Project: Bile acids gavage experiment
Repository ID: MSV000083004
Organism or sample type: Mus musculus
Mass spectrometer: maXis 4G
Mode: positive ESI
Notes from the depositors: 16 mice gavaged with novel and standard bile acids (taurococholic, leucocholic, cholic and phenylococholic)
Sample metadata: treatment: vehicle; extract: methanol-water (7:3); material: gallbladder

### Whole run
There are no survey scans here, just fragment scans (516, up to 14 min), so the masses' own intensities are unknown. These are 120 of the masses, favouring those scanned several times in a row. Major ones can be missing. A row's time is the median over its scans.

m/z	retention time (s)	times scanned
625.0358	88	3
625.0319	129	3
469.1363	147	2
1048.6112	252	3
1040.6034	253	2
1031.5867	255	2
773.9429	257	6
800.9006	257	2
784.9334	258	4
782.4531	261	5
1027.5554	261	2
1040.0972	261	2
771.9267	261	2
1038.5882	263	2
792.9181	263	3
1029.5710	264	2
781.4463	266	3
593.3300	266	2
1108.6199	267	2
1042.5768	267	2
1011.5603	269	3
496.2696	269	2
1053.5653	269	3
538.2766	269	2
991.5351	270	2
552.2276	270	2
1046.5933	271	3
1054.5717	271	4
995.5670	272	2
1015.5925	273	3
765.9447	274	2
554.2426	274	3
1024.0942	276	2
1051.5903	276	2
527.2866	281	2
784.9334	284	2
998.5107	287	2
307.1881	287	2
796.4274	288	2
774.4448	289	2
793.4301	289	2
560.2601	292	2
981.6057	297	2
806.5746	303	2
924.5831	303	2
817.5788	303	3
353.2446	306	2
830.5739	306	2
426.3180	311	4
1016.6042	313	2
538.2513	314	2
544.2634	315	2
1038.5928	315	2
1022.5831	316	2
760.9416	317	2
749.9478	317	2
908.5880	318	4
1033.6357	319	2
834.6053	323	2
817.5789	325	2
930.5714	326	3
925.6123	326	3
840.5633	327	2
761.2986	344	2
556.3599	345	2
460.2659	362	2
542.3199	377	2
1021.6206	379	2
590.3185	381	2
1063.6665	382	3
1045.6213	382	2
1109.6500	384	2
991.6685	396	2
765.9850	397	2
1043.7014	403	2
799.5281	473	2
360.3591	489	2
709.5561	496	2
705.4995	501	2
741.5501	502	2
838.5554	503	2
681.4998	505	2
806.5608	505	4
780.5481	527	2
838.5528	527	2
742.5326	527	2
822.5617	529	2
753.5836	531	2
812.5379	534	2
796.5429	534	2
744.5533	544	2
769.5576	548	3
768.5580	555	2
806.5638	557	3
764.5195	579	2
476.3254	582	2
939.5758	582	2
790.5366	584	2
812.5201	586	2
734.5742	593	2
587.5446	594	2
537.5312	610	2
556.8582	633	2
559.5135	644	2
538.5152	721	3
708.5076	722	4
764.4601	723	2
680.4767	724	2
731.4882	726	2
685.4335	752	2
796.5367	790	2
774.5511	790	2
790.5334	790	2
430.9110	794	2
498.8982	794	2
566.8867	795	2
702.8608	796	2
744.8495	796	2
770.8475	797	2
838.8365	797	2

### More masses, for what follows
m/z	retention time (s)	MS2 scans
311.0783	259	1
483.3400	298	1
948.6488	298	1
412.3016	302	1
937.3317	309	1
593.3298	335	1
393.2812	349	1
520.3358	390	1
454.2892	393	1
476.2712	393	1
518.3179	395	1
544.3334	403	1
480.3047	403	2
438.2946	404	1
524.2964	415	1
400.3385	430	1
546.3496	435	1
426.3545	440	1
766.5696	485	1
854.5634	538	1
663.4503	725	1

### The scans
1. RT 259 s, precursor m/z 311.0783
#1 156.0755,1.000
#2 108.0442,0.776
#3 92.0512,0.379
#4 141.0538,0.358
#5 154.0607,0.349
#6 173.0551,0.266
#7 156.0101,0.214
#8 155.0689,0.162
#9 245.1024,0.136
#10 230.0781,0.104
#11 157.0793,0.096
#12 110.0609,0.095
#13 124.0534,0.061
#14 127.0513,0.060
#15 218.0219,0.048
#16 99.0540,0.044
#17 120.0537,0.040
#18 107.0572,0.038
Level 2: Sulfadimethoxine | C12H14N4O4S | [M+H]+ | COc1cc(NS(=O)(=O)c2ccc(N)cc2)nc(OC)n1 The isomer Sulfadoxine (COc1ncnc(NS(=O)(=O)c2ccc(N)cc2)c1OC) fits about as well. (Benzenoids / Benzene and substituted derivatives).
Peak assignments: 108.0442: C6H6NO+ | 141.0538: C7H9O3+ | 154.0607: C6H8N3O2+ | 156.0101: C6H6NO2S+ | 156.0755: C6H10N3O2+ | 173.0551: C6H9N2O4+ | 218.0219: C6H8N3O4S+ | 230.0781: C11H10N4O2+• | 245.1024: C12H13N4O2+

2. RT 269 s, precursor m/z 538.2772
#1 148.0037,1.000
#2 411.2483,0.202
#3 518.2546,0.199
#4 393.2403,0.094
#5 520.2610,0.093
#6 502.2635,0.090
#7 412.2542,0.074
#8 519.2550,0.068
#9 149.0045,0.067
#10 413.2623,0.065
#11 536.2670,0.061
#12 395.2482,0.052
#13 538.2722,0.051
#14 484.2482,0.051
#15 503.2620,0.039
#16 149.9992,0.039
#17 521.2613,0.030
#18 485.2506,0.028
Level 3: C26H45NO7S | [M+Na]+ | Taurocholic acid or isomer | CC(CCC(=O)NCCS(=O)(=O)O)C1CCC2C3C(O)CC4CC(O)CCC4(C)C3CC(O)C12C. (Lipids and lipid-like molecules / Steroids and steroid derivatives).
Peak assignments: 148.0037: C2H7NNaO3S+ | 485.2506: C23H42NaO7S+

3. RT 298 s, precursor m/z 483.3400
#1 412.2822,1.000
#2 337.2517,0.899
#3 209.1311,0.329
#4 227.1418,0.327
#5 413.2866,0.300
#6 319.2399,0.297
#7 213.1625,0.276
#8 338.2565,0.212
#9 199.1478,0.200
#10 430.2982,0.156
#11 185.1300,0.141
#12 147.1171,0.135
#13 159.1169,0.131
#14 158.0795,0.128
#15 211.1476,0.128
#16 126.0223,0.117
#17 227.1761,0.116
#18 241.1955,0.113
[M+NH4]+ of C26H43NO6. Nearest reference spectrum glycocholic acid, CC(CCC(=O)NCC(=O)O)C1CCC2C3C(O)CC4CC(O)CCC4(C)C3CC(O)C12C; the fit is partial, so an isomer is as likely. Compound class: Lipids and lipid-like molecules / Steroids and steroid derivatives.
Peak assignments: 147.1171: C11H15+ | 159.1169: C12H15+ | 199.1478: C15H19+ | 209.1311: C16H17+ | 211.1476: C16H19+ | 213.1625: C16H21+ | 227.1418: C16H19O+ | 227.1761: C12H23N2O2+ | 241.1955: C18H25+ | 319.2399: C24H31+ | 337.2517: C24H33O+ | 412.2822: C26H38NO3+

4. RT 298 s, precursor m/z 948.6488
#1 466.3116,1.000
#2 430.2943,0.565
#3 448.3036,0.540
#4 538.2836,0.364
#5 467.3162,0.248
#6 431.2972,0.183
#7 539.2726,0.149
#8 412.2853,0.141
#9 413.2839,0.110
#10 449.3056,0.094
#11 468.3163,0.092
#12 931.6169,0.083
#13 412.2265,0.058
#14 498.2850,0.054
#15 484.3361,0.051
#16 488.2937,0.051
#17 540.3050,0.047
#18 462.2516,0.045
[2M+NH4]+ of C26H43NO6, probably glycocholic acid, CC(CCC(=O)NCC(=O)O)C1CCC2C3C(O)CC4CC(O)CCC4(C)C3CC(O)C12C. Estimated probability 0.74. Likely class: Steroids and steroid derivatives. This ion alone may not settle the call.
Peak assignments: 412.2853: C26H38NO3+ | 430.2943: C26H40NO4+ | 448.3036: C26H42NO5+ | 484.3361: C25H46N3O6+ | 498.2850: C29H40NO6+ | 538.2836: C24H44NO12+ | 539.2726: C27H41NO10+•

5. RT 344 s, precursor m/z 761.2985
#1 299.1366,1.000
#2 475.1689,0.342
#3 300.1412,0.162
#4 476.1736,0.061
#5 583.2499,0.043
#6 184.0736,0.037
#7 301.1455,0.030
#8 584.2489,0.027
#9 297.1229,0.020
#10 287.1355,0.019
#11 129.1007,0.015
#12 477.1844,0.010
[M+H]+ of C39H44N4O12; a weak lead is Bilirubin glucuronide, C=CC1=C(C)C(=Cc2[nH]c(Cc3[nH]c(C=C4NC(=O)C(C)=C4C=C)c(C)c3CCC(=O)O)c(CCC(=O)OC3OC(C(=O)O)C(O)C(O)C3O)c2C)NC1=O or something close to it. Estimated probability 0.53. Likely class: Tetrapyrroles and derivatives.
Candidates for C39H44N4O12 [M+H]+, with the chance of each: Bilirubin glucuronide, C=CC1=C(C)C(=Cc2[nH]c(Cc3[nH]c(C=C4NC(=O)C(C)=C4C=C)c(C)c3CCC(=O)O)c(CCC(=O)OC3OC(C(=O)O)C(O)C(O)C3O)c2C)NC1=O: 0.23 | mono(glucosyluronic acid)bilirubin, C=CC1=C(C)C(=Cc2[nH]c(Cc3[nH]c(C=C4NC(=O)C(C)=C4C=C)c(C)c3CCC(=O)OC3OC(C(=O)O)C(O)C(O)C3O)c(CCC(=O)O)c2C)NC1=O: 0.21 | C=CC1=C(C)C(=Cc2[nH]c(Cc3[nH]c(C=C4NC(=O)C(C)=C4C=C)c(C)c3CCC(=O)O)c(CCC(=O)OC3C(O)C(O)OC(C(=O)O)C3O)c2C)NC1=O: 0.03 | C=CC1=C(C)C(=Cc2[nH]c(Cc3[nH]c(C=C4NC(=O)C(C)=C4C=C)c(C)c3CCC(=O)O)c(CCC(=O)OC3C(O)OC(C(=O)O)C(O)C3O)c2C)NC1=O: 0.03 | not listed: 0.50
Peak assignments: 299.1366: C17H19N2O3+ | 475.1689: C23H27N2O9+

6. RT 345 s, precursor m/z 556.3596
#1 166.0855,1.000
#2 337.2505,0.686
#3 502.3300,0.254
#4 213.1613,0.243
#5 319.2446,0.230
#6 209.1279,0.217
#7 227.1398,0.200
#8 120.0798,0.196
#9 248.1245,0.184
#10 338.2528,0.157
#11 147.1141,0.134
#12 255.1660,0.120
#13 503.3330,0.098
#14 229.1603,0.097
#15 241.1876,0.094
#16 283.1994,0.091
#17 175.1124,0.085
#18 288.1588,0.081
Formula C33H49NO6, ion [M+H]+. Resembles Phe-CA (CC(CCC(=O)NC(Cc1ccccc1)C(=O)O)C1CCC2C3C(O)CC4CC(O)CCC4(C)C3CC(O)C12C) but not peak for peak; possibly an isomer.
Peak assignments: 120.0798: C8H10N+ | 166.0855: C9H12NO2+ | 337.2505: C24H33O+ | 502.3300: C33H44NO3+

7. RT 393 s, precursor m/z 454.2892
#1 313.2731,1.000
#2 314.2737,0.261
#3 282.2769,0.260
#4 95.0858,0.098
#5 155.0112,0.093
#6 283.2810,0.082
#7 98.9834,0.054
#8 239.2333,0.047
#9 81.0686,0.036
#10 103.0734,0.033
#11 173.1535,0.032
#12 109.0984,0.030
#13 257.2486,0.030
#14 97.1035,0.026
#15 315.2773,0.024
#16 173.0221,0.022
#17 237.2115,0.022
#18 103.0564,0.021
[M+H]+ of LPE 16:0, C21H44NO7P (rule-based lipid annotation).
Peak assignments: 95.0858: C7H11+ | 98.9834: H4O4P+ | 282.2769: C18H36NO+ | 313.2731: C19H37O3+

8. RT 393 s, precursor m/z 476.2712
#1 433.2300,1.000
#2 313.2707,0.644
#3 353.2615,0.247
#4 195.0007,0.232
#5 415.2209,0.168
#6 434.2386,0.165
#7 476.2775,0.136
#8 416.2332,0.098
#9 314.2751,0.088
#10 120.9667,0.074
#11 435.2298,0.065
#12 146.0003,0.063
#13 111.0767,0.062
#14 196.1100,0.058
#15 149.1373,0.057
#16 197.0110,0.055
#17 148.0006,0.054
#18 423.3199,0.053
Appears at about the same time as scan 7, and together they fit one molecule, C21H44NO7P, as [M+H]+ there and [M+Na]+ here. Tentatively the lipid PE O-16:0 (C21H44NO7P, [M+Na]+). This ion alone may not settle the call. Estimated probability 0.60.
Peak assignments: 146.0003: C4H5NO3P+ | 415.2209: C19H37NaO6P+ | 433.2300: C19H39NaO7P+ | 476.2775: precursor

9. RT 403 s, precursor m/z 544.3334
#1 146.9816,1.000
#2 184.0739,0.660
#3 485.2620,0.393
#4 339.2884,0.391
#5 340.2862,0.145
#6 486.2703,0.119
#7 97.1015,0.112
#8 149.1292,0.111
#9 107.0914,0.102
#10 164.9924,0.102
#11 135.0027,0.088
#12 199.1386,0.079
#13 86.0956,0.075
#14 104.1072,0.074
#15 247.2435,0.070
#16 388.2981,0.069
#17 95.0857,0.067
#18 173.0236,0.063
Likely the lipid LPC 18:1 (C26H52NO7P, [M+Na]+). Estimated probability 0.76.
Peak assignments: 86.0956: C5H12N+ | 95.0857: C7H11+ | 97.1015: C7H13+ | 104.1072: C5H14NO+ | 146.9816: C2H5NaO4P+ | 164.9924: C2H7NaO5P+ | 339.2884: C21H39O3+ | 388.2981: C21H43NO3P+ | 485.2620: C23H43NaO7P+

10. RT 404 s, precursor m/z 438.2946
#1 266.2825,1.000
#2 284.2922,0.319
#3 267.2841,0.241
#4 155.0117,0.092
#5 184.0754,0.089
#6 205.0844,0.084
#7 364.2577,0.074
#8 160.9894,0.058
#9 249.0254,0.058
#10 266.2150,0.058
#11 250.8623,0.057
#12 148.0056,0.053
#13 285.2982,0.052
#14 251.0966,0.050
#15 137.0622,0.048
Tentatively the lipid LPE O-16:1 (C21H44NO6P, [M+H]+). A better scan would help confirm this. Estimated probability 0.53.
Peak assignments: 205.0844: C12H13O3+ | 266.2825: C18H36N+

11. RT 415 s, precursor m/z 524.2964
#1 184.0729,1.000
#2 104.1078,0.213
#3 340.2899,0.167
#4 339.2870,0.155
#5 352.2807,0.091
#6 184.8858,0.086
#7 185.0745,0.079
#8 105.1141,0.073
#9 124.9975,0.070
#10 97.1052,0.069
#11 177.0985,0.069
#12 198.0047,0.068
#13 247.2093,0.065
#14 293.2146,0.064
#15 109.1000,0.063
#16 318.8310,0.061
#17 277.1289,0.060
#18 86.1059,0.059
Tentatively the lipid LPS 18:1 (C24H46NO9P, [M+H]+). Estimated probability 0.61.
Peak assignments: 109.1000: C8H13+ | 184.0729: C5H15NO4P+ | 339.2870: C21H39O3+

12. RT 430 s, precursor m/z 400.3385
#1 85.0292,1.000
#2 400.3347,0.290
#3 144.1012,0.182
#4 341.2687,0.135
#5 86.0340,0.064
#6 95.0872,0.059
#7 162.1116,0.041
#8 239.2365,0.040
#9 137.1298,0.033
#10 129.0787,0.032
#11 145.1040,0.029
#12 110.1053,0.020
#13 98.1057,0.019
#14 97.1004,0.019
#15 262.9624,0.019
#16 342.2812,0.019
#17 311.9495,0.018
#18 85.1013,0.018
Level 3: CAR 16:0 | C23H45NO4 | [M+H]+. The spectrum gives chain length, not branching or attachment site.
Peak assignments: 144.1012: C7H14NO2+ | 162.1116: C7H16NO3+ | 239.2365: C16H31O+ | 341.2687: C20H37O4+

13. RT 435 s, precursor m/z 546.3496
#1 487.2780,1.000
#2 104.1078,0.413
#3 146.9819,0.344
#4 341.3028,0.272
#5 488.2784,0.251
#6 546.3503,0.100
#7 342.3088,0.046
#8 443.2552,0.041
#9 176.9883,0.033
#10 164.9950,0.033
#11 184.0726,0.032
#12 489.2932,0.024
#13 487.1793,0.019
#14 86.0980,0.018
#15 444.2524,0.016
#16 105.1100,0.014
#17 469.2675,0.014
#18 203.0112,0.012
Lipid LPC 18:0 (C26H54NO7P, [M+Na]+), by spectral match. (lysophosphatidylcholine).
Peak assignments: 146.9819: C2H5NaO4P+ | 341.3028: C21H41O3+ | 487.2780: C23H45NaO7P+ | 546.3503: precursor

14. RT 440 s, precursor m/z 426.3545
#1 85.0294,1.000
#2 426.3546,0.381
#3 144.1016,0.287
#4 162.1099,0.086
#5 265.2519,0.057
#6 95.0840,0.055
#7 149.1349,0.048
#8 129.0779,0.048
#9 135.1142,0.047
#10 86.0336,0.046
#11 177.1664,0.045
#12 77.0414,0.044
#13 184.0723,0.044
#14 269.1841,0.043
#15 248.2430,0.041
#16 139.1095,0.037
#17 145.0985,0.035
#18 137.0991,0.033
[M+H]+ of CAR 18:1, C25H47NO4 (rule-based lipid annotation). The chain is known only by its carbons and double bonds.
Peak assignments: 144.1016: C7H14NO2+ | 265.2519: C18H33O+ | 426.3546: precursor

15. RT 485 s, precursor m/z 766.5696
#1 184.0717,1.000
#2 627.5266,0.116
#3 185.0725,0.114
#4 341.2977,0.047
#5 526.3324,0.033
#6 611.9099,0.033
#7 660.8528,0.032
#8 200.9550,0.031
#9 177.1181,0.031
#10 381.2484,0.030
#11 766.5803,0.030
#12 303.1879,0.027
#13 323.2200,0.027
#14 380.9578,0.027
Lipid: PC O-36:5 (C44H80NO7P, [M+H]+).
Peak assignments: 184.0717: C5H15NO4P+ | 766.5803: precursor

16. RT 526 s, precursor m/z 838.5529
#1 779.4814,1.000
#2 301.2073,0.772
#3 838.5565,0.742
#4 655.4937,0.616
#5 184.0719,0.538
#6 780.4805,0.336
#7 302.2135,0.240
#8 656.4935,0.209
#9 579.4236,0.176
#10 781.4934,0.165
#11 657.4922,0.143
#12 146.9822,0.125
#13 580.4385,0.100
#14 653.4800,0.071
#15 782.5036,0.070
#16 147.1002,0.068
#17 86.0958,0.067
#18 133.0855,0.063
Tentatively the lipid PC 36:3;O2 (C44H82NO10P, [M+Na]+). Estimated probability 0.55.
Peak assignments: 86.0958: C5H12N+ | 146.9822: C2H5NaO4P+ | 653.4800: C41H65O6+ | 779.4814: C41H73NaO10P+ | 780.4805: C40H72NNaO10P+ | 781.4934: C41H75NaO10P+ | 838.5565: precursor

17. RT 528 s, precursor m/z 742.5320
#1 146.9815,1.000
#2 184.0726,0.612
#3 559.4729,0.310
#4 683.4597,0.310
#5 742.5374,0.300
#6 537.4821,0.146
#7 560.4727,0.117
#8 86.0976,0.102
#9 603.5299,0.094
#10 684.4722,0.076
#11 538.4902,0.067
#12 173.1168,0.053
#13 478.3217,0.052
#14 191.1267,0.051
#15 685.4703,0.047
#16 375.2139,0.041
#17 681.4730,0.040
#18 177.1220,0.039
Likely the lipid PC 31:0 (C39H78NO8P, [M+Na]+). Estimated probability 0.78.
Peak assignments: 146.9815: C2H5NaO4P+ | 173.1168: C9H17O3+ | 191.1267: C9H19O4+ | 537.4821: C32H66NaO4+ | 559.4729: C36H63O4+ | 603.5299: C37H72NaO4+ | 683.4597: C36H69NaO8P+ | 742.5374: precursor

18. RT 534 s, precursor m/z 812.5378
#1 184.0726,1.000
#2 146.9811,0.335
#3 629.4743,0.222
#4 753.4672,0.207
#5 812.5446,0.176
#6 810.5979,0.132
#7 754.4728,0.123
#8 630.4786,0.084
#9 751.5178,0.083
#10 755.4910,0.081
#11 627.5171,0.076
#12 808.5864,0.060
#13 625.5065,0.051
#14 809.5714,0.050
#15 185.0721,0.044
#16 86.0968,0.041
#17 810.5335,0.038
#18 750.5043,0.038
Tentatively the lipid PC 36:5;O2 (C44H78NO10P, [M+H]+). A better scan would help confirm this. Estimated probability 0.60.
Peak assignments: 86.0968: C5H12N+ | 184.0726: C5H15NO4P+ | 627.5171: C37H71O7+ | 753.4672: C41H70O10P+ | 754.4728: C41H71O10P+• | 812.5446: precursor

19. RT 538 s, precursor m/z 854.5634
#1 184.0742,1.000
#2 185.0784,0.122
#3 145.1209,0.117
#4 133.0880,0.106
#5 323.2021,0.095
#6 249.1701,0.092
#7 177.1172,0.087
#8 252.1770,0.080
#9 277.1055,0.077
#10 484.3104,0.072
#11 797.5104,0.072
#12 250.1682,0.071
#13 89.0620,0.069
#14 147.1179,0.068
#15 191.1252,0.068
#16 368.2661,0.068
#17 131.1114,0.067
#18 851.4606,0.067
[M+H]+ of PC 42:10, C50H80NO8P (rule-based lipid annotation).
Peak assignments: 249.1701: C12H25O5+ | 797.5104: C47H74O8P+

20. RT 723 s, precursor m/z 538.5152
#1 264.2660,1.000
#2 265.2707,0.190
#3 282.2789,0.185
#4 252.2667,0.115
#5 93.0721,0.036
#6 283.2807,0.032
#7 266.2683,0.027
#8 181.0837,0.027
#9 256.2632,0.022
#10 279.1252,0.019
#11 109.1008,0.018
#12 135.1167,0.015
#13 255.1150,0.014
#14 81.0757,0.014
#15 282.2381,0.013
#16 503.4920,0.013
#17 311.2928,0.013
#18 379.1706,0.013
Fragments are those of a ceramide. Mass fits Cer 18:1;O2/16:0, C34H67NO3, as [M+H]+.
Peak assignments: 252.2667: C17H34N+ | 282.2789: C18H36NO+

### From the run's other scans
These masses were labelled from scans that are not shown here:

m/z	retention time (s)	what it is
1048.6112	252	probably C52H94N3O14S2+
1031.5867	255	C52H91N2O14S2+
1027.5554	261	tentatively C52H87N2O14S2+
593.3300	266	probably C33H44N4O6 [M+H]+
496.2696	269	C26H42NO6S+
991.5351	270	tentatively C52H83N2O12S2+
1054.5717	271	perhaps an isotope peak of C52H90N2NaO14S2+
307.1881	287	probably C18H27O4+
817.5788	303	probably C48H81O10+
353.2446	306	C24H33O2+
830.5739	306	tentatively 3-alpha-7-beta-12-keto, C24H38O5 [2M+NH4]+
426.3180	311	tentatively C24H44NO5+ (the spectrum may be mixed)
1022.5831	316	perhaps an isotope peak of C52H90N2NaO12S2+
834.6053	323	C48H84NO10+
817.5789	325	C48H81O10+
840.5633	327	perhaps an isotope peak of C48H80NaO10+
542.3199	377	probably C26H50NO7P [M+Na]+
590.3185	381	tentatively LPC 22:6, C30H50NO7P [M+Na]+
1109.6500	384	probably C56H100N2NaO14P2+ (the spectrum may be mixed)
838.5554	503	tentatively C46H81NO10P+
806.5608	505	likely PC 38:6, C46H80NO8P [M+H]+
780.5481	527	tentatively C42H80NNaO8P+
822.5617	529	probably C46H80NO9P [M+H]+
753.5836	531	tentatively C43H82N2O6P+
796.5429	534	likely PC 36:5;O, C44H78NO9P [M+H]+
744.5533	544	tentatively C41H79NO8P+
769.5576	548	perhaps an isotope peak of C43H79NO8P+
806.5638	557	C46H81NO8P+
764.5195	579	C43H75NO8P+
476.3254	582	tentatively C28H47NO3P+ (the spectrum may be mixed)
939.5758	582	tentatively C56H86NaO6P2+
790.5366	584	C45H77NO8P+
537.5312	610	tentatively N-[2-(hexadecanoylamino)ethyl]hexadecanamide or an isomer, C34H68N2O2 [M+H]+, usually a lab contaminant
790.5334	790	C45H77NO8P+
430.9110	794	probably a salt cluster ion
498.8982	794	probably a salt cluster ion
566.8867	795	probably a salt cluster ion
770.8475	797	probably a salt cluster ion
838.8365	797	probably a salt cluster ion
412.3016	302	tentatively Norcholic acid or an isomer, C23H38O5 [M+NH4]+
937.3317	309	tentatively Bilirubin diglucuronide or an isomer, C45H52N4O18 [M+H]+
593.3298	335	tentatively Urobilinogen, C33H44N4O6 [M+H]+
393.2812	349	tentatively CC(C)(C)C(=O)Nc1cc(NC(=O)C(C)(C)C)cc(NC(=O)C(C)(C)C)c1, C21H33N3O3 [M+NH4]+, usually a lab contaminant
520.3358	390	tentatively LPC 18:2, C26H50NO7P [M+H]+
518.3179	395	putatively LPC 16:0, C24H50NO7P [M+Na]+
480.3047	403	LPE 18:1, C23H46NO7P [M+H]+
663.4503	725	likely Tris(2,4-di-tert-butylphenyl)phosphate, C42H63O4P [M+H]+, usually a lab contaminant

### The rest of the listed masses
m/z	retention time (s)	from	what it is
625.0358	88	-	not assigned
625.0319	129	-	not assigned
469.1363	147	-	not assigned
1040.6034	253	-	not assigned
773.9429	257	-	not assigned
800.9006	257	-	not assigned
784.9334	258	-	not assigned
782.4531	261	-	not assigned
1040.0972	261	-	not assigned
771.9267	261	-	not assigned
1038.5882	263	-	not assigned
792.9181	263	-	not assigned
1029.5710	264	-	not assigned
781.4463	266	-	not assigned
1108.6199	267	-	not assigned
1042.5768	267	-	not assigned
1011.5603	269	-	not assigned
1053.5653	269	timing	probably [2M+Na]+ of the molecule that gives 538.2766 (tentatively Taurocholic acid or an isomer)
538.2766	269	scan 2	tentatively Taurocholic acid or an isomer, C26H45NO7S [M+Na]+
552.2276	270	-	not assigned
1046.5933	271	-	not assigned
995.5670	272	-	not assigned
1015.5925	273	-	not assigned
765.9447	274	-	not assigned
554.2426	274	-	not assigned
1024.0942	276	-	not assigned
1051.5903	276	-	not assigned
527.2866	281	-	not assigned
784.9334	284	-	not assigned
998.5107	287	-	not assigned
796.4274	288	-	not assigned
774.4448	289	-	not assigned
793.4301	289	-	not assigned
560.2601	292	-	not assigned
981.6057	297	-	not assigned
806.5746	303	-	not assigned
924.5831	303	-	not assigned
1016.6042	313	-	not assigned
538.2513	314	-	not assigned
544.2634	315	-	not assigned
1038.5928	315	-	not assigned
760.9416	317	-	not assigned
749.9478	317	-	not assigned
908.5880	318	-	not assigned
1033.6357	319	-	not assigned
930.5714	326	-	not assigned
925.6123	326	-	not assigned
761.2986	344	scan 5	tentatively Bilirubin glucuronide or an isomer, C39H44N4O12 [M+H]+
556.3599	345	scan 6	tentatively Phe-CA or an isomer, C33H49NO6 [M+H]+
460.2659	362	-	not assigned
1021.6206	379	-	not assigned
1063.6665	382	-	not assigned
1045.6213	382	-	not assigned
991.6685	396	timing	probably [2M+H]+ of the molecule that gives 518.3179 (putatively LPC 16:0)
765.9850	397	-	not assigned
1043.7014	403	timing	probably [2M+H]+ of the molecule that gives 544.3334 (likely LPC 18:1)
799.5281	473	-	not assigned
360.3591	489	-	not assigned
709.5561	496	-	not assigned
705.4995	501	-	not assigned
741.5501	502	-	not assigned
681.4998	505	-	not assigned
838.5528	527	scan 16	tentatively PC 36:3;O2, C44H82NO10P [M+Na]+
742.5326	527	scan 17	likely PC 31:0, C39H78NO8P [M+Na]+
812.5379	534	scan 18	tentatively PC 36:5;O2, C44H78NO10P [M+H]+
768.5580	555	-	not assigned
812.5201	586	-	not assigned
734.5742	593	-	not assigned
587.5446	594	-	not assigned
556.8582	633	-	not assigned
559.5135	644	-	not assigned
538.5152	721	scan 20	Cer 18:1;O2/16:0, C34H67NO3 [M+H]+
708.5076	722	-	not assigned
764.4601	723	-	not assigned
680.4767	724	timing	probably [M+NH4]+ of the molecule that gives 663.4503 (likely Tris(2,4-di-tert-butylphenyl)phosphate), usually a lab contaminant
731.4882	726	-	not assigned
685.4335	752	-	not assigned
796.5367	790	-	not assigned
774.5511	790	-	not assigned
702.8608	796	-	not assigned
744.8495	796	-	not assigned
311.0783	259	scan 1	putatively Sulfadimethoxine or an isomer, C12H14N4O4S [M+H]+, often an added standard
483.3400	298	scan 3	tentatively glycocholic acid or an isomer, C26H43NO6 [M+NH4]+
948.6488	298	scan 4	likely glycocholic acid, C26H43NO6 [2M+NH4]+
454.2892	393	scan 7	LPE 16:0, C21H44NO7P [M+H]+
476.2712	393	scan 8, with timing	probably [M+Na]+ of the molecule that gives 454.2892 (LPE 16:0)
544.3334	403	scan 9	likely LPC 18:1, C26H52NO7P [M+Na]+
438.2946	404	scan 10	tentatively LPE O-16:1, C21H44NO6P [M+H]+
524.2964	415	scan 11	tentatively LPS 18:1, C24H46NO9P [M+H]+
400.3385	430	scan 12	CAR 16:0, C23H45NO4 [M+H]+
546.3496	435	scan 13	putatively LPC 18:0, C26H54NO7P [M+Na]+
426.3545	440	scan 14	CAR 18:1, C25H47NO4 [M+H]+
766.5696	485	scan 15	PC O-36:5, C44H80NO7P [M+H]+
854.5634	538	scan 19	PC 42:10, C50H80NO8P [M+H]+

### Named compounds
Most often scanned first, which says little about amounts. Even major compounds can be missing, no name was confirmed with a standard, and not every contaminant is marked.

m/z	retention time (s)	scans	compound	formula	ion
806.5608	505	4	likely PC 38:6	C46H80NO8P	[M+H]+
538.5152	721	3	Cer 18:1;O2/16:0	C34H67NO3	[M+H]+
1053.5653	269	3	tentatively Taurocholic acid or an isomer	C26H45NO7S	probably [2M+Na]+
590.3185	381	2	tentatively LPC 22:6	C30H50NO7P	[M+Na]+
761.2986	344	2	tentatively Bilirubin glucuronide or an isomer	C39H44N4O12	[M+H]+
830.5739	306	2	tentatively 3-alpha-7-beta-12-keto	C24H38O5	[2M+NH4]+
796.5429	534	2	likely PC 36:5;O	C44H78NO9P	[M+H]+
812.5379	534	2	tentatively PC 36:5;O2	C44H78NO10P	[M+H]+
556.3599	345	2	tentatively Phe-CA or an isomer	C33H49NO6	[M+H]+
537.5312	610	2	tentatively N-[2-(hexadecanoylamino)ethyl]hexadecanamide or an isomer, usually a lab contaminant	C34H68N2O2	[M+H]+
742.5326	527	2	likely PC 31:0	C39H78NO8P	[M+Na]+
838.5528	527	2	tentatively PC 36:3;O2	C44H82NO10P	[M+Na]+
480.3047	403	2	LPE 18:1	C23H46NO7P	[M+H]+
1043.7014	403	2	likely LPC 18:1	C26H52NO7P	probably [2M+H]+
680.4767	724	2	likely Tris(2,4-di-tert-butylphenyl)phosphate, usually a lab contaminant	C42H63O4P	probably [M+NH4]+
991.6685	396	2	putatively LPC 16:0	C24H50NO7P	probably [2M+H]+
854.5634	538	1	PC 42:10	C50H80NO8P	[M+H]+
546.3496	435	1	putatively LPC 18:0	C26H54NO7P	[M+Na]+
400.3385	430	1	CAR 16:0	C23H45NO4	[M+H]+
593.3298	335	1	tentatively Urobilinogen	C33H44N4O6	[M+H]+
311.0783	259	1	putatively Sulfadimethoxine or an isomer, often an added standard	C12H14N4O4S	[M+H]+
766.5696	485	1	PC O-36:5	C44H80NO7P	[M+H]+
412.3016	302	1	tentatively Norcholic acid or an isomer	C23H38O5	[M+NH4]+
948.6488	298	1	likely glycocholic acid	C26H43NO6	[2M+NH4]+
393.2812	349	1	tentatively CC(C)(C)C(=O)Nc1cc(NC(=O)C(C)(C)C)cc(NC(=O)C(C)(C)C)c1, usually a lab contaminant	C21H33N3O3	[M+NH4]+
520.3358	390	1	tentatively LPC 18:2	C26H50NO7P	[M+H]+
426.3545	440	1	CAR 18:1	C25H47NO4	[M+H]+
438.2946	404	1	tentatively LPE O-16:1	C21H44NO6P	[M+H]+
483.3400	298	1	tentatively glycocholic acid or an isomer	C26H43NO6	[M+NH4]+
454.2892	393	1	LPE 16:0	C21H44NO7P	[M+H]+
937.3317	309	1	tentatively Bilirubin diglucuronide or an isomer	C45H52N4O18	[M+H]+
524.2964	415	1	tentatively LPS 18:1	C24H46NO9P	[M+H]+